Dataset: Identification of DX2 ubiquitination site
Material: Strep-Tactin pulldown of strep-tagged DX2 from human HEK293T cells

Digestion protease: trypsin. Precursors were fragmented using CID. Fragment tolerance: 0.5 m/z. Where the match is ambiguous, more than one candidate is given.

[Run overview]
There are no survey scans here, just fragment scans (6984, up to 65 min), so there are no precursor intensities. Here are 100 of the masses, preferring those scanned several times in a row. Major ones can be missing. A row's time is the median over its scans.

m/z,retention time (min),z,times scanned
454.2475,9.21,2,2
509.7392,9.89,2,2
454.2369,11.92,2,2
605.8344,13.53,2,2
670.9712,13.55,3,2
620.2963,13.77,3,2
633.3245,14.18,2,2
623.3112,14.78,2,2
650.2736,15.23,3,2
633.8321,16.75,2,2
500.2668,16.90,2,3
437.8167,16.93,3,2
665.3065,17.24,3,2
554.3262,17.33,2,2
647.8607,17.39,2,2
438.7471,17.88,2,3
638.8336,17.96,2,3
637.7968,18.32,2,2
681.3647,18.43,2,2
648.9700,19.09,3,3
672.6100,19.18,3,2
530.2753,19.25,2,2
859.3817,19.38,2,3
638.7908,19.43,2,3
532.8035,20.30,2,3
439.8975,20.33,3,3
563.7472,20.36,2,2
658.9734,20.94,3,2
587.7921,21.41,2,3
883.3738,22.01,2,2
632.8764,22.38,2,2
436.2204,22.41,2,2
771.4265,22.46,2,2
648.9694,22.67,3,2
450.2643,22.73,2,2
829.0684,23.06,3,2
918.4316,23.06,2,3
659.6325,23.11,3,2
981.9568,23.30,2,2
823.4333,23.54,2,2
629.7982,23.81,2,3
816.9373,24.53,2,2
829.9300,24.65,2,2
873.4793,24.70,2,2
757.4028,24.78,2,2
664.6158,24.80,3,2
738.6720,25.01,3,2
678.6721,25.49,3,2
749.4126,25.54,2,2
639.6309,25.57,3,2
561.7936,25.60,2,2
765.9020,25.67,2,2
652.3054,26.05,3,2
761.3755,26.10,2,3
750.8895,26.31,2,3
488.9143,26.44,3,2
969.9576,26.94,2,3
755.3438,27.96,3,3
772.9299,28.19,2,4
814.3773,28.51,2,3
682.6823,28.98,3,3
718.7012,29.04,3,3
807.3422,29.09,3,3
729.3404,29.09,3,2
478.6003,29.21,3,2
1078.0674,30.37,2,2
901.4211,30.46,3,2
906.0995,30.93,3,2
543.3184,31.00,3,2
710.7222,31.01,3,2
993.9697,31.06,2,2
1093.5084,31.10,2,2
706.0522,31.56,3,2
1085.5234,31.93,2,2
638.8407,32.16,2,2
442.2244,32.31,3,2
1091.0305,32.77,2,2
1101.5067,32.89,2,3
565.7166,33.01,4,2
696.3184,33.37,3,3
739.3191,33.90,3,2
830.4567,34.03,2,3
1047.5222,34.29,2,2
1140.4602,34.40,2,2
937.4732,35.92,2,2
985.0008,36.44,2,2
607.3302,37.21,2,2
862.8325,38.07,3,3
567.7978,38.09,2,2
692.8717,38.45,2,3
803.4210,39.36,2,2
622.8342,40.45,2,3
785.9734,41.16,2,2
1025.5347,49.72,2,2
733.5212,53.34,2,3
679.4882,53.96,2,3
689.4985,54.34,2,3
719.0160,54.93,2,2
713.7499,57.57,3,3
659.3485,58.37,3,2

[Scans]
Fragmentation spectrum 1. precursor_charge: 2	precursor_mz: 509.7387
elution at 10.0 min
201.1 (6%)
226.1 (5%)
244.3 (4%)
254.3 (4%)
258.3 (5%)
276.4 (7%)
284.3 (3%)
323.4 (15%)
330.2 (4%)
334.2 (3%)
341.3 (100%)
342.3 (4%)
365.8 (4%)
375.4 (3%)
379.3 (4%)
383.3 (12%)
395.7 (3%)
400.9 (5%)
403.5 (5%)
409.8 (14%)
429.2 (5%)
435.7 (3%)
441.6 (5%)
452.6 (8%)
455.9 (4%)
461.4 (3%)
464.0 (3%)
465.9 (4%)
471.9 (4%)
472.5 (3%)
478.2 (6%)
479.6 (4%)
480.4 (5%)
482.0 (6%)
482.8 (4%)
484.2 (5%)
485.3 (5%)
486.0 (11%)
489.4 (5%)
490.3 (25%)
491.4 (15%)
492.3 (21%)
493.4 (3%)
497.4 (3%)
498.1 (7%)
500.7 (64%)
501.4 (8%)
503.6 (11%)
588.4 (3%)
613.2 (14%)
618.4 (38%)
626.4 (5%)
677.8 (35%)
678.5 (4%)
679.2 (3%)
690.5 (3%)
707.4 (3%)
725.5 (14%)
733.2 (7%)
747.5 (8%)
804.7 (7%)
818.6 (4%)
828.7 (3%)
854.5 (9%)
Potential peptides:
#1 EAAEQDVEK, secure, 99%
From: Large ribosomal subunit protein eL13 (RPL13, P26373)
Matched peaks:
201.1 (6%) <b2>
226.1 (5%) <n/a>
244.3 (4%) <a3>
254.3 (4%) <b3-H2O>
258.3 (5%) <n/a>
276.4 (7%) <y2>
284.3 (3%) <n/a>
323.4 (15%) <n/a>
330.2 (4%) <n/a>
334.2 (3%) <n/a>
341.3 (100%) <n/a>
342.3 (4%) <n/a>
365.8 (4%) <n/a>
375.4 (3%) <y3>
379.3 (4%) <n/a>
383.3 (12%) <b4-H2O>
395.7 (3%) <n/a>
400.9 (5%) <n/a>
403.5 (5%) <n/a>
409.8 (14%) <y7 2+>
429.2 (5%) <n/a>
435.7 (3%) <n/a>
441.6 (5%) <n/a>
452.6 (8%) <n/a>
455.9 (4%) <n/a>
461.4 (3%) <n/a>
464.0 (3%) <n/a>
465.9 (4%) <n/a>
471.9 (4%) <n/a>
472.5 (3%) <n/a>
478.2 (6%) <n/a>
479.6 (4%) <n/a>
480.4 (5%) <n/a>
482.0 (6%) <n/a>
482.8 (4%) <n/a>
484.2 (5%) <n/a>
485.3 (5%) <n/a>
486.0 (11%) <n/a>
489.4 (5%) <n/a>
490.3 (25%) <y4>
491.4 (15%) <n/a>
492.3 (21%) <n/a>
493.4 (3%) <n/a>
497.4 (3%) <n/a>
498.1 (7%) <n/a>
500.7 (64%) <parent-H2O 2+>
501.4 (8%) <n/a>
503.6 (11%) <n/a>
588.4 (3%) <n/a>
613.2 (14%) <n/a>
618.4 (38%) <y5>
626.4 (5%) <b6-H2O>
677.8 (35%) <n/a>
678.5 (4%) <n/a>
679.2 (3%) <n/a>
690.5 (3%) <n/a>
707.4 (3%) <n/a>
725.5 (14%) <b7-H2O>
733.2 (7%) <n/a>
747.5 (8%) <y6>
804.7 (7%) <n/a>
818.6 (4%) <y7>
828.7 (3%) <n/a>
854.5 (9%) <b8-H2O>

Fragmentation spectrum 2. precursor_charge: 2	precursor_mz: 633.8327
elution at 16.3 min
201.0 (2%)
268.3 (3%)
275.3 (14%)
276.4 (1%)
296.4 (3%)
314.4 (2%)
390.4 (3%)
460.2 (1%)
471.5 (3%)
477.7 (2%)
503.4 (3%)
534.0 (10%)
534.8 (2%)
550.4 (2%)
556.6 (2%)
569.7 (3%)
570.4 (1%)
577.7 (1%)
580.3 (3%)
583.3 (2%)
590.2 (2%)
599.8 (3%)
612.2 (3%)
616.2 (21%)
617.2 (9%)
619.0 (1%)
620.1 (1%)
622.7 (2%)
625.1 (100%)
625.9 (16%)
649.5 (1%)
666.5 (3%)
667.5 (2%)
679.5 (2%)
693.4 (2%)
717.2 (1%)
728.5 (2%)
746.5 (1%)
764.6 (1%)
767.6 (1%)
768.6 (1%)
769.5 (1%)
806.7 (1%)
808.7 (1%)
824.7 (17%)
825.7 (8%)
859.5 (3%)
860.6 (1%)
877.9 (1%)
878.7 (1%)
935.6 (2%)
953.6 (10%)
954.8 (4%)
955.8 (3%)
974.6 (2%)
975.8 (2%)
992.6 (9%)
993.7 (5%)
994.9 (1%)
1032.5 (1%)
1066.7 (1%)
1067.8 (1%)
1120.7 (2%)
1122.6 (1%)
Potential peptides:
#1 EAIEGTYIDKK, secure, 99%
From: Small ribosomal subunit protein uS17 (RPS11, P62280)
Matched peaks:
201.0 (2%) <n/a>
268.3 (3%) <n/a>
275.3 (14%) <y2>
276.4 (1%) <n/a>
296.4 (3%) <b3-H2O>
314.4 (2%) <n/a>
390.4 (3%) <y3>
460.2 (1%) <n/a>
471.5 (3%) <n/a>
477.7 (2%) <y8 2+>
503.4 (3%) <y4>
534.0 (10%) <y9 2+>
534.8 (2%) <n/a>
550.4 (2%) <n/a>
556.6 (2%) <n/a>
569.7 (3%) <y10 2+>
570.4 (1%) <n/a>
577.7 (1%) <n/a>
580.3 (3%) <n/a>
583.3 (2%) <n/a>
590.2 (2%) <n/a>
599.8 (3%) <n/a>
612.2 (3%) <n/a>
616.2 (21%) <n/a>
617.2 (9%) <n/a>
619.0 (1%) <n/a>
620.1 (1%) <n/a>
622.7 (2%) <n/a>
625.1 (100%) <parent-H2O 2+>
625.9 (16%) <n/a>
649.5 (1%) <n/a>
666.5 (3%) <y5>
667.5 (2%) <y5 iso1>
679.5 (2%) <n/a>
693.4 (2%) <n/a>
717.2 (1%) <n/a>
728.5 (2%) <n/a>
746.5 (1%) <n/a>
764.6 (1%) <n/a>
767.6 (1%) <n/a>
768.6 (1%) <n/a>
769.5 (1%) <n/a>
806.7 (1%) <n/a>
808.7 (1%) <n/a>
824.7 (17%) <y7>
825.7 (8%) <y7 iso1>
859.5 (3%) <b8-H2O>
860.6 (1%) <b8-H2O iso1>
877.9 (1%) <n/a>
878.7 (1%) <n/a>
935.6 (2%) <y8-H2O>
953.6 (10%) <y8>
954.8 (4%) <y8 iso1>
955.8 (3%) <n/a>
974.6 (2%) <n/a>
975.8 (2%) <n/a>
992.6 (9%) <b9>
993.7 (5%) <b9 iso1>
994.9 (1%) <n/a>
1032.5 (1%) <n/a>
1066.7 (1%) <n/a>
1067.8 (1%) <n/a>
1120.7 (2%) <n/a>
1122.6 (1%) <n/a>

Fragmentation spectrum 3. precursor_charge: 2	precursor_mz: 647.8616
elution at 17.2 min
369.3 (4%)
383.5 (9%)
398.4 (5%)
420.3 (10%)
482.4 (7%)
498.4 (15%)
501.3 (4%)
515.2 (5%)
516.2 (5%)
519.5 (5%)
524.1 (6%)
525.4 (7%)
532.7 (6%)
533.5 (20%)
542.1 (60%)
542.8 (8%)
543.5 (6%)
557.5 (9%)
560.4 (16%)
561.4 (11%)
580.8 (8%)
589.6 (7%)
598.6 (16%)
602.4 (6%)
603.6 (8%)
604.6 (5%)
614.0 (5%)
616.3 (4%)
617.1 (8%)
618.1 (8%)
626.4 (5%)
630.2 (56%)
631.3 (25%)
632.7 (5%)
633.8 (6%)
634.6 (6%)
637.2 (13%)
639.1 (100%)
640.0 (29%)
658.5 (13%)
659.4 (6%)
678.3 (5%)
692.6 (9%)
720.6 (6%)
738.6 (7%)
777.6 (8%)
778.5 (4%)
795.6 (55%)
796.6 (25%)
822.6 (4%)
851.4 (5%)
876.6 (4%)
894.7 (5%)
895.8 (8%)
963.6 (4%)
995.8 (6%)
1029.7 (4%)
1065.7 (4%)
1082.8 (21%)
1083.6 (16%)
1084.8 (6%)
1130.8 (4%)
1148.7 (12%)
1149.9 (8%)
Potential peptides:
#1 VLSTVHTHSSVK, secure, 99%
From: Aminoacyl tRNA synthase complex-interacting multifunctional protein 2 (AIMP2, Q13155)
Matched peaks:
369.3 (4%) <n/a>
383.5 (9%) <b4-H2O>
398.4 (5%) <n/a>
420.3 (10%) <y4>
482.4 (7%) <b5-H2O>
498.4 (15%) <y9 2+>
501.3 (4%) <n/a>
515.2 (5%) <n/a>
516.2 (5%) <n/a>
519.5 (5%) <n/a>
524.1 (6%) <n/a>
525.4 (7%) <n/a>
532.7 (6%) <n/a>
533.5 (20%) <n/a>
542.1 (60%) <y10 2+>
542.8 (8%) <n/a>
543.5 (6%) <n/a>
557.5 (9%) <y5>
560.4 (16%) <n/a>
561.4 (11%) <n/a>
580.8 (8%) <n/a>
589.6 (7%) <n/a>
598.6 (16%) <y11 2+>
602.4 (6%) <n/a>
603.6 (8%) <n/a>
604.6 (5%) <n/a>
614.0 (5%) <n/a>
616.3 (4%) <n/a>
617.1 (8%) <n/a>
618.1 (8%) <n/a>
626.4 (5%) <n/a>
630.2 (56%) <n/a>
631.3 (25%) <n/a>
632.7 (5%) <n/a>
633.8 (6%) <n/a>
634.6 (6%) <n/a>
637.2 (13%) <n/a>
639.1 (100%) <parent-H2O 2+>
640.0 (29%) <n/a>
658.5 (13%) <y6>
659.4 (6%) <y6 iso1>
678.3 (5%) <n/a>
692.6 (9%) <n/a>
720.6 (6%) <b7-H2O>
738.6 (7%) <b7>
777.6 (8%) <y7-H2O>
778.5 (4%) <n/a>
795.6 (55%) <y7>
796.6 (25%) <y7 iso1>
822.6 (4%) <n/a>
851.4 (5%) <n/a>
876.6 (4%) <y8-H2O>
894.7 (5%) <y8>
895.8 (8%) <n/a>
963.6 (4%) <n/a>
995.8 (6%) <n/a>
1029.7 (4%) <n/a>
1065.7 (4%) <y10-NH3>
1082.8 (21%) <y10>
1083.6 (16%) <y10 iso1>
1084.8 (6%) <n/a>
1130.8 (4%) <b11-H2O>
1148.7 (12%) <b11>
1149.9 (8%) <b11 iso1>

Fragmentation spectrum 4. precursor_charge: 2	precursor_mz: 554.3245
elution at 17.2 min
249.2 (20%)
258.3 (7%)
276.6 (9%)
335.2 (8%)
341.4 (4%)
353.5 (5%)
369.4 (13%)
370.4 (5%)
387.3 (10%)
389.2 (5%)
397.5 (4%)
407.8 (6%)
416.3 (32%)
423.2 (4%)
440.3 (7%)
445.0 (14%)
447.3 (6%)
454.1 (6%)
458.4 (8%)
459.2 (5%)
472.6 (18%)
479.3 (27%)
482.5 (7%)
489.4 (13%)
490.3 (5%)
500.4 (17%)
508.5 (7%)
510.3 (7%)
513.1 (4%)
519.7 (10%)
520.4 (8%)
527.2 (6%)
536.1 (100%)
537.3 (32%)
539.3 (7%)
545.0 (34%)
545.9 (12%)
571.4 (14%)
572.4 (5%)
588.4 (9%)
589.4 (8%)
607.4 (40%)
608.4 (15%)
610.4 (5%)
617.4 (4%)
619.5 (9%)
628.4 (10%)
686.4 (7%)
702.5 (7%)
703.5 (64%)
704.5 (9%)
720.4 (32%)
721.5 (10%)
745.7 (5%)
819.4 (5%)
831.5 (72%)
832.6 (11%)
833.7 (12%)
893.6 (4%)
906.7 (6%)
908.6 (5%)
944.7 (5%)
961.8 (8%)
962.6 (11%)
Potential peptides:
#1 YLKDVTLQK, secure, 99%
From: Large ribosomal subunit protein uL22 (RPL17, P18621)
Matched peaks:
249.2 (20%) <a2>
258.3 (7%) <n/a>
276.6 (9%) <n/a>
335.2 (8%) <n/a>
341.4 (4%) <n/a>
353.5 (5%) <n/a>
369.4 (13%) <n/a>
370.4 (5%) <n/a>
387.3 (10%) <b3-H2O>
389.2 (5%) <n/a>
397.5 (4%) <n/a>
407.8 (6%) <n/a>
416.3 (32%) <y7 2+>
423.2 (4%) <n/a>
440.3 (7%) <n/a>
445.0 (14%) <n/a>
447.3 (6%) <n/a>
454.1 (6%) <n/a>
458.4 (8%) <n/a>
459.2 (5%) <n/a>
472.6 (18%) <n/a>
479.3 (27%) <n/a>
482.5 (7%) <n/a>
489.4 (13%) <y4>
490.3 (5%) <y4 iso1>
500.4 (17%) <n/a>
508.5 (7%) <n/a>
510.3 (7%) <n/a>
513.1 (4%) <n/a>
519.7 (10%) <n/a>
520.4 (8%) <b4>
527.2 (6%) <n/a>
536.1 (100%) <n/a>
537.3 (32%) <n/a>
539.3 (7%) <n/a>
545.0 (34%) <parent-H2O 2+>
545.9 (12%) <n/a>
571.4 (14%) <y5-NH3>
572.4 (5%) <y5-NH3 iso1>
588.4 (9%) <y5>
589.4 (8%) <n/a>
607.4 (40%) <n/a>
608.4 (15%) <n/a>
610.4 (5%) <n/a>
617.4 (4%) <n/a>
619.5 (9%) <b5>
628.4 (10%) <n/a>
686.4 (7%) <y6-NH3>
702.5 (7%) <b6-H2O>
703.5 (64%) <y6>
704.5 (9%) <y6 iso1>
720.4 (32%) <b6>
721.5 (10%) <b6 iso1>
745.7 (5%) <n/a>
819.4 (5%) <n/a>
831.5 (72%) <y7>
832.6 (11%) <y7 iso1>
833.7 (12%) <n/a>
893.6 (4%) <n/a>
906.7 (6%) <n/a>
908.6 (5%) <n/a>
944.7 (5%) <n/a>
961.8 (8%) <n/a>
962.6 (11%) <n/a>

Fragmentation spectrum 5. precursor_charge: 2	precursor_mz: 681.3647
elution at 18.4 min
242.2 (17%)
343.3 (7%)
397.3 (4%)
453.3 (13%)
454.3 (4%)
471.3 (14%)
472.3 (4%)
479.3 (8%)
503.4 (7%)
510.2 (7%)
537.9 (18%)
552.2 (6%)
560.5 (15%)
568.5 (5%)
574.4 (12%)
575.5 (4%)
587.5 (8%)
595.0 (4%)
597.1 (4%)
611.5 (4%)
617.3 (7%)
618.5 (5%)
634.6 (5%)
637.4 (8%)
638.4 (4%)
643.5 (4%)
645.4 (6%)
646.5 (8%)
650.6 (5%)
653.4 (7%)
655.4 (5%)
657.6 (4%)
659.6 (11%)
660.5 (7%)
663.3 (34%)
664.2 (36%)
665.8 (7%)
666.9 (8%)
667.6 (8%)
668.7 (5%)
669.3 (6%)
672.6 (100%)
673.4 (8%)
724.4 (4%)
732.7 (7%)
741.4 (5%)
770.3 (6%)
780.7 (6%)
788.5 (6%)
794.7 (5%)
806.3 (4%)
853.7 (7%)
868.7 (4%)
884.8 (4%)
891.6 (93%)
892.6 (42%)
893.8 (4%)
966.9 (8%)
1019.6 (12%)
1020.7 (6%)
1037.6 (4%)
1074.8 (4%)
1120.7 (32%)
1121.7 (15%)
Potential peptides:
#1 IQTQPGYANTLR, secure, 99%
From: Solute carrier family 25 member 3 (SLC25A3, Q00325)
Matched peaks:
242.2 (17%) <b2>
343.3 (7%) <b3>
397.3 (4%) <n/a>
453.3 (13%) <b4-H2O>
454.3 (4%) <n/a>
471.3 (14%) <b4>
472.3 (4%) <b4 iso1>
479.3 (8%) <n/a>
503.4 (7%) <y4>
510.2 (7%) <n/a>
537.9 (18%) <n/a>
552.2 (6%) <n/a>
560.5 (15%) <n/a>
568.5 (5%) <b5>
574.4 (12%) <y5>
575.5 (4%) <y5 iso1>
587.5 (8%) <n/a>
595.0 (4%) <n/a>
597.1 (4%) <n/a>
611.5 (4%) <n/a>
617.3 (7%) <n/a>
618.5 (5%) <n/a>
634.6 (5%) <n/a>
637.4 (8%) <n/a>
638.4 (4%) <n/a>
643.5 (4%) <n/a>
645.4 (6%) <n/a>
646.5 (8%) <n/a>
650.6 (5%) <n/a>
653.4 (7%) <n/a>
655.4 (5%) <n/a>
657.6 (4%) <n/a>
659.6 (11%) <n/a>
660.5 (7%) <n/a>
663.3 (34%) <n/a>
664.2 (36%) <n/a>
665.8 (7%) <n/a>
666.9 (8%) <n/a>
667.6 (8%) <n/a>
668.7 (5%) <n/a>
669.3 (6%) <n/a>
672.6 (100%) <parent-H2O 2+>
673.4 (8%) <n/a>
724.4 (4%) <n/a>
732.7 (7%) <n/a>
741.4 (5%) <n/a>
770.3 (6%) <n/a>
780.7 (6%) <n/a>
788.5 (6%) <b7>
794.7 (5%) <n/a>
806.3 (4%) <n/a>
853.7 (7%) <n/a>
868.7 (4%) <n/a>
884.8 (4%) <n/a>
891.6 (93%) <y8>
892.6 (42%) <y8 iso1>
893.8 (4%) <n/a>
966.9 (8%) <n/a>
1019.6 (12%) <y9>
1020.7 (6%) <y9 iso1>
1037.6 (4%) <n/a>
1074.8 (4%) <n/a>
1120.7 (32%) <y10>
1121.7 (15%) <y10 iso1>

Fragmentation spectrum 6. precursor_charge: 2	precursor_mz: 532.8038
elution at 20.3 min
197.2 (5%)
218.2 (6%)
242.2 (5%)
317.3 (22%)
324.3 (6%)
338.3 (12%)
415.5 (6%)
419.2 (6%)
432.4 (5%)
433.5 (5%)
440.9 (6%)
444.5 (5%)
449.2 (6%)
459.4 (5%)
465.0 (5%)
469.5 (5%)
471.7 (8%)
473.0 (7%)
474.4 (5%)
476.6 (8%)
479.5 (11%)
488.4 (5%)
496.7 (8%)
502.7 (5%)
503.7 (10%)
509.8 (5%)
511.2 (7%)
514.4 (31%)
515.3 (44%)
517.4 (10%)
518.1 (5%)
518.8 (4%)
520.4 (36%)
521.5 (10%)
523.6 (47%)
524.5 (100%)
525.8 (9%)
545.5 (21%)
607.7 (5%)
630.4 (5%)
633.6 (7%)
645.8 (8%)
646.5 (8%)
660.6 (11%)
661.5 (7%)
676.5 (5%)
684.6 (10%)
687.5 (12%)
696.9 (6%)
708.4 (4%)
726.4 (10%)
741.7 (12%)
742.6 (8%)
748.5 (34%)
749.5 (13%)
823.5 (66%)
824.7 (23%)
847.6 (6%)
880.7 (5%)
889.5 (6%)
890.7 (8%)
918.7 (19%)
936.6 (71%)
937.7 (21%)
Potential peptides:
#1 KLYDIDVAK, secure, 99%
From: Large ribosomal subunit protein uL23 (RPL23A, P62750)
Matched peaks:
197.2 (5%) <n/a>
218.2 (6%) <y2>
242.2 (5%) <n/a>
317.3 (22%) <y3>
324.3 (6%) <n/a>
338.3 (12%) <n/a>
415.5 (6%) <n/a>
419.2 (6%) <n/a>
432.4 (5%) <y4>
433.5 (5%) <n/a>
440.9 (6%) <n/a>
444.5 (5%) <n/a>
449.2 (6%) <n/a>
459.4 (5%) <n/a>
465.0 (5%) <n/a>
469.5 (5%) <n/a>
471.7 (8%) <n/a>
473.0 (7%) <n/a>
474.4 (5%) <n/a>
476.6 (8%) <n/a>
479.5 (11%) <n/a>
488.4 (5%) <n/a>
496.7 (8%) <n/a>
502.7 (5%) <n/a>
503.7 (10%) <n/a>
509.8 (5%) <n/a>
511.2 (7%) <n/a>
514.4 (31%) <n/a>
515.3 (44%) <n/a>
517.4 (10%) <n/a>
518.1 (5%) <n/a>
518.8 (4%) <n/a>
520.4 (36%) <b4>
521.5 (10%) <b4 iso1>
523.6 (47%) <parent-H2O 2+>
524.5 (100%) <n/a>
525.8 (9%) <n/a>
545.5 (21%) <y5>
607.7 (5%) <n/a>
630.4 (5%) <n/a>
633.6 (7%) <b5>
645.8 (8%) <n/a>
646.5 (8%) <n/a>
660.6 (11%) <y6>
661.5 (7%) <n/a>
676.5 (5%) <n/a>
684.6 (10%) <n/a>
687.5 (12%) <n/a>
696.9 (6%) <n/a>
708.4 (4%) <n/a>
726.4 (10%) <n/a>
741.7 (12%) <n/a>
742.6 (8%) <n/a>
748.5 (34%) <b6>
749.5 (13%) <b6 iso1>
823.5 (66%) <y7>
824.7 (23%) <y7 iso1>
847.6 (6%) <b7>
880.7 (5%) <n/a>
889.5 (6%) <n/a>
890.7 (8%) <n/a>
918.7 (19%) <b8>
936.6 (71%) <y8>
937.7 (21%) <y8 iso1>

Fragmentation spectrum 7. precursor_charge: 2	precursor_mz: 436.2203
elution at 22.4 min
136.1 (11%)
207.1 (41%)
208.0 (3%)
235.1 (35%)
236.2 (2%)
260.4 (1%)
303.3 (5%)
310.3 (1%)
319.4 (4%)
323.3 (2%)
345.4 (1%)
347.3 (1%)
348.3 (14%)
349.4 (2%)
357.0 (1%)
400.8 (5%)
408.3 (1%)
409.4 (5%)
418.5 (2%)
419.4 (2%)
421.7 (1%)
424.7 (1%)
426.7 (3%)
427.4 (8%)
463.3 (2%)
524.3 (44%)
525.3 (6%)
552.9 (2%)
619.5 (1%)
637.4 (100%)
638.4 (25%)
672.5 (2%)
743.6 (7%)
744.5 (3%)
Potential peptides:
#1 AYIDSFR, probable, 95%
From: Aspartate--tRNA ligase, cytoplasmic (DARS1, P14868)
Matched peaks:
136.1 (11%) <imm Y>
207.1 (41%) <a2>
208.0 (3%) <n/a>
235.1 (35%) <b2>
236.2 (2%) <n/a>
260.4 (1%) <n/a>
303.3 (5%) <n/a>
310.3 (1%) <n/a>
319.4 (4%) <y5 2+>
323.3 (2%) <n/a>
345.4 (1%) <n/a>
347.3 (1%) <n/a>
348.3 (14%) <b3>
349.4 (2%) <n/a>
357.0 (1%) <n/a>
400.8 (5%) <y6 2+>
408.3 (1%) <n/a>
409.4 (5%) <y3>
418.5 (2%) <n/a>
419.4 (2%) <n/a>
421.7 (1%) <n/a>
424.7 (1%) <n/a>
426.7 (3%) <n/a>
427.4 (8%) <parent-H2O 2+>
463.3 (2%) <b4>
524.3 (44%) <y4>
525.3 (6%) <y4 iso1>
552.9 (2%) <n/a>
619.5 (1%) <n/a>
637.4 (100%) <y5>
638.4 (25%) <y5 iso1>
672.5 (2%) <n/a>
743.6 (7%) <n/a>
744.5 (3%) <n/a>

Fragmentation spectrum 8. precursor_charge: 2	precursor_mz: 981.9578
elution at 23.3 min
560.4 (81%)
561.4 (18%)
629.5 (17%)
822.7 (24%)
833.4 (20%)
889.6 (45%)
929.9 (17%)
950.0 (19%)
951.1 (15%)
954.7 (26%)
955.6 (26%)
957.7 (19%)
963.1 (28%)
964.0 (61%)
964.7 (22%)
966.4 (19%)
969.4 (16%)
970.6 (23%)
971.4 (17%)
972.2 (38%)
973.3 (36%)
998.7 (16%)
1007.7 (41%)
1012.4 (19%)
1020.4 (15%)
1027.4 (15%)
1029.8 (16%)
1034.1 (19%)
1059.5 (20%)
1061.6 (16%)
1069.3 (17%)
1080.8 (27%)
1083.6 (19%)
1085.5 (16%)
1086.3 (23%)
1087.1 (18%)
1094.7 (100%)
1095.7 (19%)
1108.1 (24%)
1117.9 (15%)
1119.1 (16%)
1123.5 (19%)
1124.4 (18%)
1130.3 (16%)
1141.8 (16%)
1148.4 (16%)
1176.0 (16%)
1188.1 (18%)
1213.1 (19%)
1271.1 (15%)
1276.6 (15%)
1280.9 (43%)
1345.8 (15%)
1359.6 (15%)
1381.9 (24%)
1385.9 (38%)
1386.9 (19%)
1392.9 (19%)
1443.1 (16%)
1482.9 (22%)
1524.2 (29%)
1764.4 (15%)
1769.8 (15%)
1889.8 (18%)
Potential peptides:
#1 NAHSATTWSGQYVGGAEAR, secure, 99%
From: Streptavidin (P22629, Streptomyces avidinii), a common contaminant
Matched peaks:
560.4 (81%) <y6>
561.4 (18%) <y6 iso1>
629.5 (17%) <n/a>
822.7 (24%) <y8>
833.4 (20%) <n/a>
889.6 (45%) <y17 2+>
929.9 (17%) <n/a>
950.0 (19%) <n/a>
951.1 (15%) <n/a>
954.7 (26%) <n/a>
955.6 (26%) <n/a>
957.7 (19%) <n/a>
963.1 (28%) <n/a>
964.0 (61%) <n/a>
964.7 (22%) <n/a>
966.4 (19%) <n/a>
969.4 (16%) <n/a>
970.6 (23%) <n/a>
971.4 (17%) <n/a>
972.2 (38%) <n/a>
973.3 (36%) <n/a>
998.7 (16%) <n/a>
1007.7 (41%) <y10>
1012.4 (19%) <n/a>
1020.4 (15%) <n/a>
1027.4 (15%) <n/a>
1029.8 (16%) <n/a>
1034.1 (19%) <n/a>
1059.5 (20%) <n/a>
1061.6 (16%) <n/a>
1069.3 (17%) <n/a>
1080.8 (27%) <n/a>
1083.6 (19%) <n/a>
1085.5 (16%) <n/a>
1086.3 (23%) <n/a>
1087.1 (18%) <n/a>
1094.7 (100%) <y11>
1095.7 (19%) <y11 iso1>
1108.1 (24%) <n/a>
1117.9 (15%) <n/a>
1119.1 (16%) <n/a>
1123.5 (19%) <n/a>
1124.4 (18%) <n/a>
1130.3 (16%) <n/a>
1141.8 (16%) <b11>
1148.4 (16%) <n/a>
1176.0 (16%) <n/a>
1188.1 (18%) <n/a>
1213.1 (19%) <n/a>
1271.1 (15%) <n/a>
1276.6 (15%) <n/a>
1280.9 (43%) <y12>
1345.8 (15%) <n/a>
1359.6 (15%) <n/a>
1381.9 (24%) <y13>
1385.9 (38%) <b13-H2O>
1386.9 (19%) <b13-H2O iso1>
1392.9 (19%) <n/a>
1443.1 (16%) <n/a>
1482.9 (22%) <y14>
1524.2 (29%) <n/a>
1764.4 (15%) <n/a>
1769.8 (15%) <n/a>
1889.8 (18%) <n/a>

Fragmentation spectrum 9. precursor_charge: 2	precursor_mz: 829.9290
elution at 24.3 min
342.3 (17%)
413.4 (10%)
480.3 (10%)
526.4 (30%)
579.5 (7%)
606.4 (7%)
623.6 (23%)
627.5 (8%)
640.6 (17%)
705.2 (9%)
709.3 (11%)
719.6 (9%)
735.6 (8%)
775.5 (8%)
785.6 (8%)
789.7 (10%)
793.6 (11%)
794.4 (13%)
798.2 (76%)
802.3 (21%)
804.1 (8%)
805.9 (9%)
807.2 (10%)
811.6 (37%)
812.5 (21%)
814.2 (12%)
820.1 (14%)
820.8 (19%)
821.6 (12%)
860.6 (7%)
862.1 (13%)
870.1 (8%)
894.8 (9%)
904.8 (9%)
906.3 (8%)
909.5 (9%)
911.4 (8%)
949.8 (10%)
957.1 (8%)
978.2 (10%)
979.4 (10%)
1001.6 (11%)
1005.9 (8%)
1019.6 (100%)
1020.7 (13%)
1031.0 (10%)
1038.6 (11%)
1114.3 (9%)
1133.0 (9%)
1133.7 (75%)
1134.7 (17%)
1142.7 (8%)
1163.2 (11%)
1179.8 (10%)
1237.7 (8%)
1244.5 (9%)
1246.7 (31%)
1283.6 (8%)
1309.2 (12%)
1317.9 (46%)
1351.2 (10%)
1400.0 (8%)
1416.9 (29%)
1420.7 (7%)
Potential peptides:
#1 NQVALNPQNTVFDAK, secure, 99%
From: Heat shock 70 kDa protein 1A (HSPA1A, P0DMV8)
Matched peaks:
342.3 (17%) <b3>
413.4 (10%) <b4>
480.3 (10%) <y4>
526.4 (30%) <b5>
579.5 (7%) <y5>
606.4 (7%) <n/a>
623.6 (23%) <n/a>
627.5 (8%) <n/a>
640.6 (17%) <b6>
705.2 (9%) <n/a>
709.3 (11%) <n/a>
719.6 (9%) <n/a>
735.6 (8%) <n/a>
775.5 (8%) <n/a>
785.6 (8%) <n/a>
789.7 (10%) <n/a>
793.6 (11%) <n/a>
794.4 (13%) <y7>
798.2 (76%) <n/a>
802.3 (21%) <n/a>
804.1 (8%) <n/a>
805.9 (9%) <n/a>
807.2 (10%) <n/a>
811.6 (37%) <n/a>
812.5 (21%) <n/a>
814.2 (12%) <n/a>
820.1 (14%) <n/a>
820.8 (19%) <n/a>
821.6 (12%) <n/a>
860.6 (7%) <n/a>
862.1 (13%) <n/a>
870.1 (8%) <n/a>
894.8 (9%) <n/a>
904.8 (9%) <n/a>
906.3 (8%) <n/a>
909.5 (9%) <n/a>
911.4 (8%) <n/a>
949.8 (10%) <n/a>
957.1 (8%) <n/a>
978.2 (10%) <n/a>
979.4 (10%) <n/a>
1001.6 (11%) <n/a>
1005.9 (8%) <n/a>
1019.6 (100%) <y9>
1020.7 (13%) <y9 iso1>
1031.0 (10%) <n/a>
1038.6 (11%) <n/a>
1114.3 (9%) <n/a>
1133.0 (9%) <n/a>
1133.7 (75%) <y10>
1134.7 (17%) <y10 iso1>
1142.7 (8%) <n/a>
1163.2 (11%) <n/a>
1179.8 (10%) <b11>
1237.7 (8%) <n/a>
1244.5 (9%) <n/a>
1246.7 (31%) <y11>
1283.6 (8%) <n/a>
1309.2 (12%) <n/a>
1317.9 (46%) <y12>
1351.2 (10%) <n/a>
1400.0 (8%) <n/a>
1416.9 (29%) <y13>
1420.7 (7%) <n/a>

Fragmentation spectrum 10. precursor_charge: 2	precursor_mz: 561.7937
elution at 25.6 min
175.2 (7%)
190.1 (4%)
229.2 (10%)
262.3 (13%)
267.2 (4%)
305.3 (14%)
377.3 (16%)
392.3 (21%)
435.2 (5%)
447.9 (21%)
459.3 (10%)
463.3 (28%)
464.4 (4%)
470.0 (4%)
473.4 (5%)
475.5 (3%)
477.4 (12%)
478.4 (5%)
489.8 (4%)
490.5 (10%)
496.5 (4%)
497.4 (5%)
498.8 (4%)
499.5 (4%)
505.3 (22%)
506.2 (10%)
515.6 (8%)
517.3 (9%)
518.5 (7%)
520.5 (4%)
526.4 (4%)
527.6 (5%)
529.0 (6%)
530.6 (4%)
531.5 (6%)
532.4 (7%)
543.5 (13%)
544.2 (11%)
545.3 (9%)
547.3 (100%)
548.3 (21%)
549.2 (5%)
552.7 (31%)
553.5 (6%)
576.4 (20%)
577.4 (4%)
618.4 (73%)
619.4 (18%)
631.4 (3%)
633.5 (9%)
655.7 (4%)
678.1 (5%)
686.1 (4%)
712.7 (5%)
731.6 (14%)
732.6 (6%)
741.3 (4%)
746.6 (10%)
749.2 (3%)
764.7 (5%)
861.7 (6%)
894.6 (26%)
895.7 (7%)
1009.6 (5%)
Potential peptides:
#1 IDYIAGLDSR, secure, 99%
From: Adenine phosphoribosyltransferase (APRT, P07741)
Matched peaks:
175.2 (7%) <y1>
190.1 (4%) <n/a>
229.2 (10%) <b2>
262.3 (13%) <y2>
267.2 (4%) <n/a>
305.3 (14%) <n/a>
377.3 (16%) <y3>
392.3 (21%) <b3>
435.2 (5%) <n/a>
447.9 (21%) <y8 2+>
459.3 (10%) <n/a>
463.3 (28%) <n/a>
464.4 (4%) <n/a>
470.0 (4%) <n/a>
473.4 (5%) <y4-NH3>
475.5 (3%) <n/a>
477.4 (12%) <a4>
478.4 (5%) <n/a>
489.8 (4%) <n/a>
490.5 (10%) <y4>
496.5 (4%) <n/a>
497.4 (5%) <n/a>
498.8 (4%) <n/a>
499.5 (4%) <n/a>
505.3 (22%) <b4>
506.2 (10%) <b4 iso1>
515.6 (8%) <n/a>
517.3 (9%) <n/a>
518.5 (7%) <n/a>
520.5 (4%) <n/a>
526.4 (4%) <n/a>
527.6 (5%) <n/a>
529.0 (6%) <n/a>
530.6 (4%) <n/a>
531.5 (6%) <n/a>
532.4 (7%) <n/a>
543.5 (13%) <n/a>
544.2 (11%) <n/a>
545.3 (9%) <n/a>
547.3 (100%) <y5>
548.3 (21%) <y5 iso1>
549.2 (5%) <n/a>
552.7 (31%) <parent-H2O 2+>
553.5 (6%) <n/a>
576.4 (20%) <b5>
577.4 (4%) <b5 iso1>
618.4 (73%) <y6>
619.4 (18%) <y6 iso1>
631.4 (3%) <n/a>
633.5 (9%) <b6>
655.7 (4%) <n/a>
678.1 (5%) <n/a>
686.1 (4%) <n/a>
712.7 (5%) <n/a>
731.6 (14%) <y7>
732.6 (6%) <y7 iso1>
741.3 (4%) <n/a>
746.6 (10%) <b7>
749.2 (3%) <n/a>
764.7 (5%) <n/a>
861.7 (6%) <b8>
894.6 (26%) <y8>
895.7 (7%) <y8 iso1>
1009.6 (5%) <y9>

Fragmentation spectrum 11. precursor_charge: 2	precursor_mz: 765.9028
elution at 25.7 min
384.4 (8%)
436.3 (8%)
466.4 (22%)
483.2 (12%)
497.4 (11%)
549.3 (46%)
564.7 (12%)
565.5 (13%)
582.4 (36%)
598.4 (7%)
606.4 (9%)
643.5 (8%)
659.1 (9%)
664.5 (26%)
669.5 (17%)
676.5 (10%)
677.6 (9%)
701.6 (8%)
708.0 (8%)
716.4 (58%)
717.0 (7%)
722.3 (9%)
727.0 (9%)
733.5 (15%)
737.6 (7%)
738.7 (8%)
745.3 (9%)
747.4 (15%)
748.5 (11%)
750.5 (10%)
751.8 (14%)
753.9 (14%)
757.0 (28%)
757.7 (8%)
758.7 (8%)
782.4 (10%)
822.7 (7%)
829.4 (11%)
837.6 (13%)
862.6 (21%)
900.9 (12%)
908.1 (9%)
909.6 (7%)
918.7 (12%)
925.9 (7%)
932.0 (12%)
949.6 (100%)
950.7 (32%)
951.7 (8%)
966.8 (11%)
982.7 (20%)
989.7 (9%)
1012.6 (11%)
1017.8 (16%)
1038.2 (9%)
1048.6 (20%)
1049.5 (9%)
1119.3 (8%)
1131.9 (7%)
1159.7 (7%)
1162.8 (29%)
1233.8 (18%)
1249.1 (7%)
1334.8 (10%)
Potential peptides:
#1 VPTANVSVVDLTC[Carbamidomethyl]R, secure, 99%
From: Glyceraldehyde-3-phosphate dehydrogenase (GAPDH, P04406)
Matched peaks:
384.4 (8%) <n/a>
436.3 (8%) <y3>
466.4 (22%) <b5-NH3>
483.2 (12%) <n/a>
497.4 (11%) <n/a>
549.3 (46%) <y4>
564.7 (12%) <n/a>
565.5 (13%) <b6-NH3>
582.4 (36%) <b6>
598.4 (7%) <n/a>
606.4 (9%) <n/a>
643.5 (8%) <n/a>
659.1 (9%) <n/a>
664.5 (26%) <y5>
669.5 (17%) <b7>
676.5 (10%) <n/a>
677.6 (9%) <n/a>
701.6 (8%) <n/a>
708.0 (8%) <n/a>
716.4 (58%) <y13 2+>
717.0 (7%) <n/a>
722.3 (9%) <n/a>
727.0 (9%) <n/a>
733.5 (15%) <n/a>
737.6 (7%) <n/a>
738.7 (8%) <n/a>
745.3 (9%) <n/a>
747.4 (15%) <n/a>
748.5 (11%) <n/a>
750.5 (10%) <b8-H2O>
751.8 (14%) <n/a>
753.9 (14%) <n/a>
757.0 (28%) <parent-H2O 2+>
757.7 (8%) <n/a>
758.7 (8%) <n/a>
782.4 (10%) <n/a>
822.7 (7%) <n/a>
829.4 (11%) <n/a>
837.6 (13%) <n/a>
862.6 (21%) <y7>
900.9 (12%) <n/a>
908.1 (9%) <n/a>
909.6 (7%) <n/a>
918.7 (12%) <n/a>
925.9 (7%) <n/a>
932.0 (12%) <n/a>
949.6 (100%) <y8>
950.7 (32%) <y8 iso1>
951.7 (8%) <n/a>
966.8 (11%) <n/a>
982.7 (20%) <b10>
989.7 (9%) <n/a>
1012.6 (11%) <n/a>
1017.8 (16%) <n/a>
1038.2 (9%) <n/a>
1048.6 (20%) <y9>
1049.5 (9%) <y9 iso1>
1119.3 (8%) <n/a>
1131.9 (7%) <n/a>
1159.7 (7%) <n/a>
1162.8 (29%) <y10>
1233.8 (18%) <y11>
1249.1 (7%) <n/a>
1334.8 (10%) <y12>

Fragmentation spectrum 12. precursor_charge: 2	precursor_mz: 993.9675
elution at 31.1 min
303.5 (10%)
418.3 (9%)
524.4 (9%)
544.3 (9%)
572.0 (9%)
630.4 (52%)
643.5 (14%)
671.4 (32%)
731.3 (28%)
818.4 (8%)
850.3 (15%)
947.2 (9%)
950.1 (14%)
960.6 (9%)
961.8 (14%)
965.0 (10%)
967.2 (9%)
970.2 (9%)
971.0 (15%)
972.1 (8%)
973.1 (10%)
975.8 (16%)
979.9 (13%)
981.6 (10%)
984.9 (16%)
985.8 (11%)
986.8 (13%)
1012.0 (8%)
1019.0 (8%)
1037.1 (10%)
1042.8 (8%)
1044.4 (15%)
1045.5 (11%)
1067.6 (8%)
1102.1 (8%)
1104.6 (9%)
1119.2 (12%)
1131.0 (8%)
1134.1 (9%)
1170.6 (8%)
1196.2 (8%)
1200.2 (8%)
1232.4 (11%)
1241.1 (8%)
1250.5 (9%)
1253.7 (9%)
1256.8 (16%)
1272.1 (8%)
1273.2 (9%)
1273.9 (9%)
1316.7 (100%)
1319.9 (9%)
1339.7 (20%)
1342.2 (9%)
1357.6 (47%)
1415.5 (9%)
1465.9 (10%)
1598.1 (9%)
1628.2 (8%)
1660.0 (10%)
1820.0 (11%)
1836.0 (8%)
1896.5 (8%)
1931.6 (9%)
Potential peptides:
#1 FFGGYVPEM[Oxidation]VLTPDDQR, secure, 99%
From: Methionine--tRNA ligase, cytoplasmic (MARS1, P56192)
Matched peaks:
303.5 (10%) <y2>
418.3 (9%) <y3>
524.4 (9%) <n/a>
544.3 (9%) <a5>
572.0 (9%) <n/a>
630.4 (52%) <y5>
643.5 (14%) <a6>
671.4 (32%) <b6>
731.3 (28%) <y6>
818.4 (8%) <y14 2+>
850.3 (15%) <n/a>
947.2 (9%) <n/a>
950.1 (14%) <n/a>
960.6 (9%) <n/a>
961.8 (14%) <n/a>
965.0 (10%) <n/a>
967.2 (9%) <n/a>
970.2 (9%) <n/a>
971.0 (15%) <n/a>
972.1 (8%) <n/a>
973.1 (10%) <n/a>
975.8 (16%) <n/a>
979.9 (13%) <n/a>
981.6 (10%) <n/a>
984.9 (16%) <parent-H2O 2+>
985.8 (11%) <n/a>
986.8 (13%) <n/a>
1012.0 (8%) <n/a>
1019.0 (8%) <n/a>
1037.1 (10%) <n/a>
1042.8 (8%) <n/a>
1044.4 (15%) <b9>
1045.5 (11%) <b9 iso1>
1067.6 (8%) <n/a>
1102.1 (8%) <n/a>
1104.6 (9%) <n/a>
1119.2 (12%) <n/a>
1131.0 (8%) <n/a>
1134.1 (9%) <n/a>
1170.6 (8%) <n/a>
1196.2 (8%) <n/a>
1200.2 (8%) <n/a>
1232.4 (11%) <n/a>
1241.1 (8%) <n/a>
1250.5 (9%) <n/a>
1253.7 (9%) <n/a>
1256.8 (16%) <b11>
1272.1 (8%) <n/a>
1273.2 (9%) <n/a>
1273.9 (9%) <n/a>
1316.7 (100%) <y11>
1319.9 (9%) <n/a>
1339.7 (20%) <b12-H2O>
1342.2 (9%) <n/a>
1357.6 (47%) <b12>
1415.5 (9%) <y12>
1465.9 (10%) <n/a>
1598.1 (9%) <n/a>
1628.2 (8%) <n/a>
1660.0 (10%) <n/a>
1820.0 (11%) <n/a>
1836.0 (8%) <n/a>
1896.5 (8%) <n/a>
1931.6 (9%) <n/a>

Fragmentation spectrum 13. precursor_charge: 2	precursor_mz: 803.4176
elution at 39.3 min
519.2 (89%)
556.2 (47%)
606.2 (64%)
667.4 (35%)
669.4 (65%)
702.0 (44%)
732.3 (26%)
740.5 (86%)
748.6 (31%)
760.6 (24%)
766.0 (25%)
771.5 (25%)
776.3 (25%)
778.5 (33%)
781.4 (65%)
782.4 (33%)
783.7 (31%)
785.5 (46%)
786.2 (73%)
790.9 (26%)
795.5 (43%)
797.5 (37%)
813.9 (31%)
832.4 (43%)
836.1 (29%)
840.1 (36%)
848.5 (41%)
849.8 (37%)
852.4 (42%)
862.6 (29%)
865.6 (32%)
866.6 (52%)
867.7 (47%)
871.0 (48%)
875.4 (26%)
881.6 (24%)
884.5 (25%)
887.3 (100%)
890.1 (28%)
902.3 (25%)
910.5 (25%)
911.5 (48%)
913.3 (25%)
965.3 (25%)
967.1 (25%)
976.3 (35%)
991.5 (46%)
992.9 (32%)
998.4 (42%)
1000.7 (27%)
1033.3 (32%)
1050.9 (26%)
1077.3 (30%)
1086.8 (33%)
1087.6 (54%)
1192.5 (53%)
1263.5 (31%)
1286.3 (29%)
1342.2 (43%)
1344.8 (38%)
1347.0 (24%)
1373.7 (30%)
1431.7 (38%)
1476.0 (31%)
Potential peptides:
#1 [Acetyl]-AAGTAAALAFLSQESR, secure, 99%
From: Nucleoplasmin-3 (NPM3, O75607)
Matched peaks:
519.2 (89%) <y4>
556.2 (47%) <b7>
606.2 (64%) <y5>
667.4 (35%) <n/a>
669.4 (65%) <b8>
702.0 (44%) <n/a>
732.3 (26%) <n/a>
740.5 (86%) <b9>
748.6 (31%) <n/a>
760.6 (24%) <n/a>
766.0 (25%) <n/a>
771.5 (25%) <n/a>
776.3 (25%) <n/a>
778.5 (33%) <n/a>
781.4 (65%) <n/a>
782.4 (33%) <n/a>
783.7 (31%) <n/a>
785.5 (46%) <n/a>
786.2 (73%) <n/a>
790.9 (26%) <n/a>
795.5 (43%) <n/a>
797.5 (37%) <n/a>
813.9 (31%) <n/a>
832.4 (43%) <n/a>
836.1 (29%) <n/a>
840.1 (36%) <n/a>
848.5 (41%) <n/a>
849.8 (37%) <n/a>
852.4 (42%) <n/a>
862.6 (29%) <n/a>
865.6 (32%) <n/a>
866.6 (52%) <y7>
867.7 (47%) <n/a>
871.0 (48%) <n/a>
875.4 (26%) <n/a>
881.6 (24%) <n/a>
884.5 (25%) <n/a>
887.3 (100%) <b10>
890.1 (28%) <n/a>
902.3 (25%) <n/a>
910.5 (25%) <n/a>
911.5 (48%) <n/a>
913.3 (25%) <n/a>
965.3 (25%) <n/a>
967.1 (25%) <n/a>
976.3 (35%) <n/a>
991.5 (46%) <n/a>
992.9 (32%) <n/a>
998.4 (42%) <n/a>
1000.7 (27%) <b11>
1033.3 (32%) <n/a>
1050.9 (26%) <n/a>
1077.3 (30%) <n/a>
1086.8 (33%) <n/a>
1087.6 (54%) <b12>
1192.5 (53%) <y11>
1263.5 (31%) <y12>
1286.3 (29%) <n/a>
1342.2 (43%) <n/a>
1344.8 (38%) <b14>
1347.0 (24%) <n/a>
1373.7 (30%) <n/a>
1431.7 (38%) <b15>
1476.0 (31%) <n/a>

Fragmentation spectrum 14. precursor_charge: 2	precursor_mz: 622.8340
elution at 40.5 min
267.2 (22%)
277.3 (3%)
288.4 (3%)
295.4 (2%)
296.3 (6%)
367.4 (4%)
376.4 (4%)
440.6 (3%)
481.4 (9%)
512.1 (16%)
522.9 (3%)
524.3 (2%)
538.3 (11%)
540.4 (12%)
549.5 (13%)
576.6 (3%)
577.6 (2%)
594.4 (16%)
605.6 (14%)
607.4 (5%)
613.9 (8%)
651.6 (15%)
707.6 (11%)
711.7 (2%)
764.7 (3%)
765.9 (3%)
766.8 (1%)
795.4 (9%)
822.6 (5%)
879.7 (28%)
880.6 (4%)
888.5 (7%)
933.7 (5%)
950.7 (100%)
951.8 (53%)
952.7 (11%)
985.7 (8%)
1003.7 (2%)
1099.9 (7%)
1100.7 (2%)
Potential peptides:
#1 FFADLLDYIK, secure, 99%
From: Hypoxanthine-guanine phosphoribosyltransferase (HPRT1, P00492)
Matched peaks:
267.2 (22%) <a2>
277.3 (3%) <b2-H2O>
288.4 (3%) <n/a>
295.4 (2%) <b2>
296.3 (6%) <n/a>
367.4 (4%) <n/a>
376.4 (4%) <n/a>
440.6 (3%) <y7 2+>
481.4 (9%) <b4>
512.1 (16%) <n/a>
522.9 (3%) <n/a>
524.3 (2%) <n/a>
538.3 (11%) <y4>
540.4 (12%) <y9-H2O 2+>
549.5 (13%) <y9 2+>
576.6 (3%) <b5-H2O>
577.6 (2%) <b5-H2O iso1>
594.4 (16%) <b5>
605.6 (14%) <n/a>
607.4 (5%) <n/a>
613.9 (8%) <parent-H2O 2+>
651.6 (15%) <y5>
707.6 (11%) <b6>
711.7 (2%) <n/a>
764.7 (3%) <y6>
765.9 (3%) <n/a>
766.8 (1%) <n/a>
795.4 (9%) <n/a>
822.6 (5%) <b7>
879.7 (28%) <y7>
880.6 (4%) <y7 iso1>
888.5 (7%) <n/a>
933.7 (5%) <y8-NH3>
950.7 (100%) <y8>
951.8 (53%) <y8 iso1>
952.7 (11%) <n/a>
985.7 (8%) <b8>
1003.7 (2%) <n/a>
1099.9 (7%) <n/a>
1100.7 (2%) <n/a>

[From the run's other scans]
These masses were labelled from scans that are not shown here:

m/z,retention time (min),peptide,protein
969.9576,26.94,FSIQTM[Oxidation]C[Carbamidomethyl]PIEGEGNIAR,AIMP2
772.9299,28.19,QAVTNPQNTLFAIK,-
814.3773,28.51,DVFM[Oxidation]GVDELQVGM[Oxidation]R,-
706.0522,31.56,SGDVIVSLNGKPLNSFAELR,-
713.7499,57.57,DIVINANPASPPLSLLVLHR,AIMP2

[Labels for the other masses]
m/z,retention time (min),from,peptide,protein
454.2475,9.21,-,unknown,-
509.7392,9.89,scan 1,EAAEQDVEK,RPL13
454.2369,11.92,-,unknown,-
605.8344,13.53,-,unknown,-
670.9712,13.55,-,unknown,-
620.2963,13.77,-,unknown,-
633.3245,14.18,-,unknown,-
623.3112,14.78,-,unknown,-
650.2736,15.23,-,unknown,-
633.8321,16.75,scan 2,EAIEGTYIDKK,RPS11
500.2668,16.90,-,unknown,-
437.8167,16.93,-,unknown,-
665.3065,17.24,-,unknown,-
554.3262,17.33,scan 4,YLKDVTLQK,RPL17
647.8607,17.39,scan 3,VLSTVHTHSSVK,AIMP2
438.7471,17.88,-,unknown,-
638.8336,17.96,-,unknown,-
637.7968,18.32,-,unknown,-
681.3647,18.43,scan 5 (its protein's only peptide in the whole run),IQTQPGYANTLR,SLC25A3 (rests on one peptide)
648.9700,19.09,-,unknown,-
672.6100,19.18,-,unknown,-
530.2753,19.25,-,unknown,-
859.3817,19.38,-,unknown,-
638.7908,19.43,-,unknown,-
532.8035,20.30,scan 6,KLYDIDVAK,RPL23A
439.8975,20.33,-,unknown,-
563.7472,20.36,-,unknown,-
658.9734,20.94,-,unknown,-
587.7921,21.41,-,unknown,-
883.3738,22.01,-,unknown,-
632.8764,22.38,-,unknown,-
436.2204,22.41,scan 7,AYIDSFR,DARS1
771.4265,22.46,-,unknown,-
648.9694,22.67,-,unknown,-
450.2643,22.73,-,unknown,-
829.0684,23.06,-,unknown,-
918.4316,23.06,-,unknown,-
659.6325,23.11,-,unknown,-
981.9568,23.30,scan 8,NAHSATTWSGQYVGGAEAR,"Streptavidin (P22629) of Streptomyces avidinii, a contaminant"
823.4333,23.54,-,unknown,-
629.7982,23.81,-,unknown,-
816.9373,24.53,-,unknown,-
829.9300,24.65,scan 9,NQVALNPQNTVFDAK,HSPA1A
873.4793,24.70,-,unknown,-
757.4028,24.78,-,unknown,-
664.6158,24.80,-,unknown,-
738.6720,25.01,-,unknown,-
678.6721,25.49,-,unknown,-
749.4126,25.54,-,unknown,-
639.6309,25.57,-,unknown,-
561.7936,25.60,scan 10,IDYIAGLDSR,APRT
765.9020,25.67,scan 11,VPTANVSVVDLTC[Carbamidomethyl]R,GAPDH
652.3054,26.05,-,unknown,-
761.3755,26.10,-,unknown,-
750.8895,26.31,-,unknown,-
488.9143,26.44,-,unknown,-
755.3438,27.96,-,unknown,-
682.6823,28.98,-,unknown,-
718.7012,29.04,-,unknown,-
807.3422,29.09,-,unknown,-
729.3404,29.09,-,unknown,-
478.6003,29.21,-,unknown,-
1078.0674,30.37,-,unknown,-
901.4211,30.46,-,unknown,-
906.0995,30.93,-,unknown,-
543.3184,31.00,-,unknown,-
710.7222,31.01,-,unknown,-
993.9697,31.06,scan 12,FFGGYVPEM[Oxidation]VLTPDDQR,MARS1
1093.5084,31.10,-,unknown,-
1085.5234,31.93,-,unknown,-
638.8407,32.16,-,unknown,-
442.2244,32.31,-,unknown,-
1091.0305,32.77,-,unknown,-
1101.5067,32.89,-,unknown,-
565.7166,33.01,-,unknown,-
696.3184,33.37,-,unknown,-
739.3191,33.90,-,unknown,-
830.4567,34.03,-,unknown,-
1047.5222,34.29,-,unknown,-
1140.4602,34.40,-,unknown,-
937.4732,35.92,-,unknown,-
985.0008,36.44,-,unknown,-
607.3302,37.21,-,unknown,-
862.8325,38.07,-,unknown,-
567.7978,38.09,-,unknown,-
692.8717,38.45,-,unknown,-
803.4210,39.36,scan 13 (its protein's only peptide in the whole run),[Acetyl]-AAGTAAALAFLSQESR,NPM3 (rests on one peptide)
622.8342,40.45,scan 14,FFADLLDYIK,HPRT1
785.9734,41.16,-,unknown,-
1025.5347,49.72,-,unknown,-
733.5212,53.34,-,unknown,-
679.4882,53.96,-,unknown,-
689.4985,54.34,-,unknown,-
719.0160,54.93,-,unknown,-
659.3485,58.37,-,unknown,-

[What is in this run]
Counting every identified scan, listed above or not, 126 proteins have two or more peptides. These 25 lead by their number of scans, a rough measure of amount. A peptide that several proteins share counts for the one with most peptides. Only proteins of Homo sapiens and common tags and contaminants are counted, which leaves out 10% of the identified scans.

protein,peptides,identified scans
"Streptavidin (P22629, Streptomyces avidinii), a common contaminant",11,59
"Aminoacyl tRNA synthase complex-interacting multifunctional protein 2 (AIMP2, Q13155)",14,35
"Bifunctional glutamate/proline--tRNA ligase (EPRS1, P07814)",21,26
"Aspartate--tRNA ligase, cytoplasmic (DARS1, P14868)",19,24
"Tubulin beta chain (TUBB, P07437)",13,20
"Heat shock 70 kDa protein 1A (HSPA1A, P0DMV8)",14,18
"Isoleucine--tRNA ligase, cytoplasmic (IARS1, P41252)",16,17
"Peroxiredoxin-1 (PRDX1, Q06830)",12,17
"Keratin, type II cytoskeletal 1 (KRT1, P04264), a common contaminant",14,15
"Methylcrotonoyl-CoA carboxylase beta chain, mitochondrial (MCCC2, Q9HCC0)",12,14
"Small ribosomal subunit protein uS17 (RPS11, P62280)",10,13
"Heat shock cognate 71 kDa protein (HSPA8, P11142)",10,12
"Small ribosomal subunit protein uS4 (RPS9, P46781)",10,12
"Large ribosomal subunit protein uL5 (RPL11, P62913)",9,12
"Trypsin (P00761, Sus scrofa), a common contaminant",5,11
"Large ribosomal subunit protein eL18 (RPL18, Q07020)",7,10
"Tubulin alpha-1A chain (TUBA1A, Q71U36) (or a close relative)",9,9
"Ras-related protein Rab-14 (RAB14, P61106)",8,9
"GTP-binding nuclear protein Ran (RAN, P62826)",7,9
"Large ribosomal subunit protein eL20 (RPL18A, Q02543)",7,9
"Eukaryotic translation elongation factor 1 epsilon-1 (EEF1E1, O43324)",7,8
"Large ribosomal subunit protein uL13 (RPL13A, P40429)",6,8
"Proteasome subunit beta type-5 (PSMB5, P28074)",6,8
"Propionyl-CoA carboxylase alpha chain, mitochondrial (PCCA, P05165)",6,8
"Large ribosomal subunit protein uL24 (RPL26, P61254)",6,8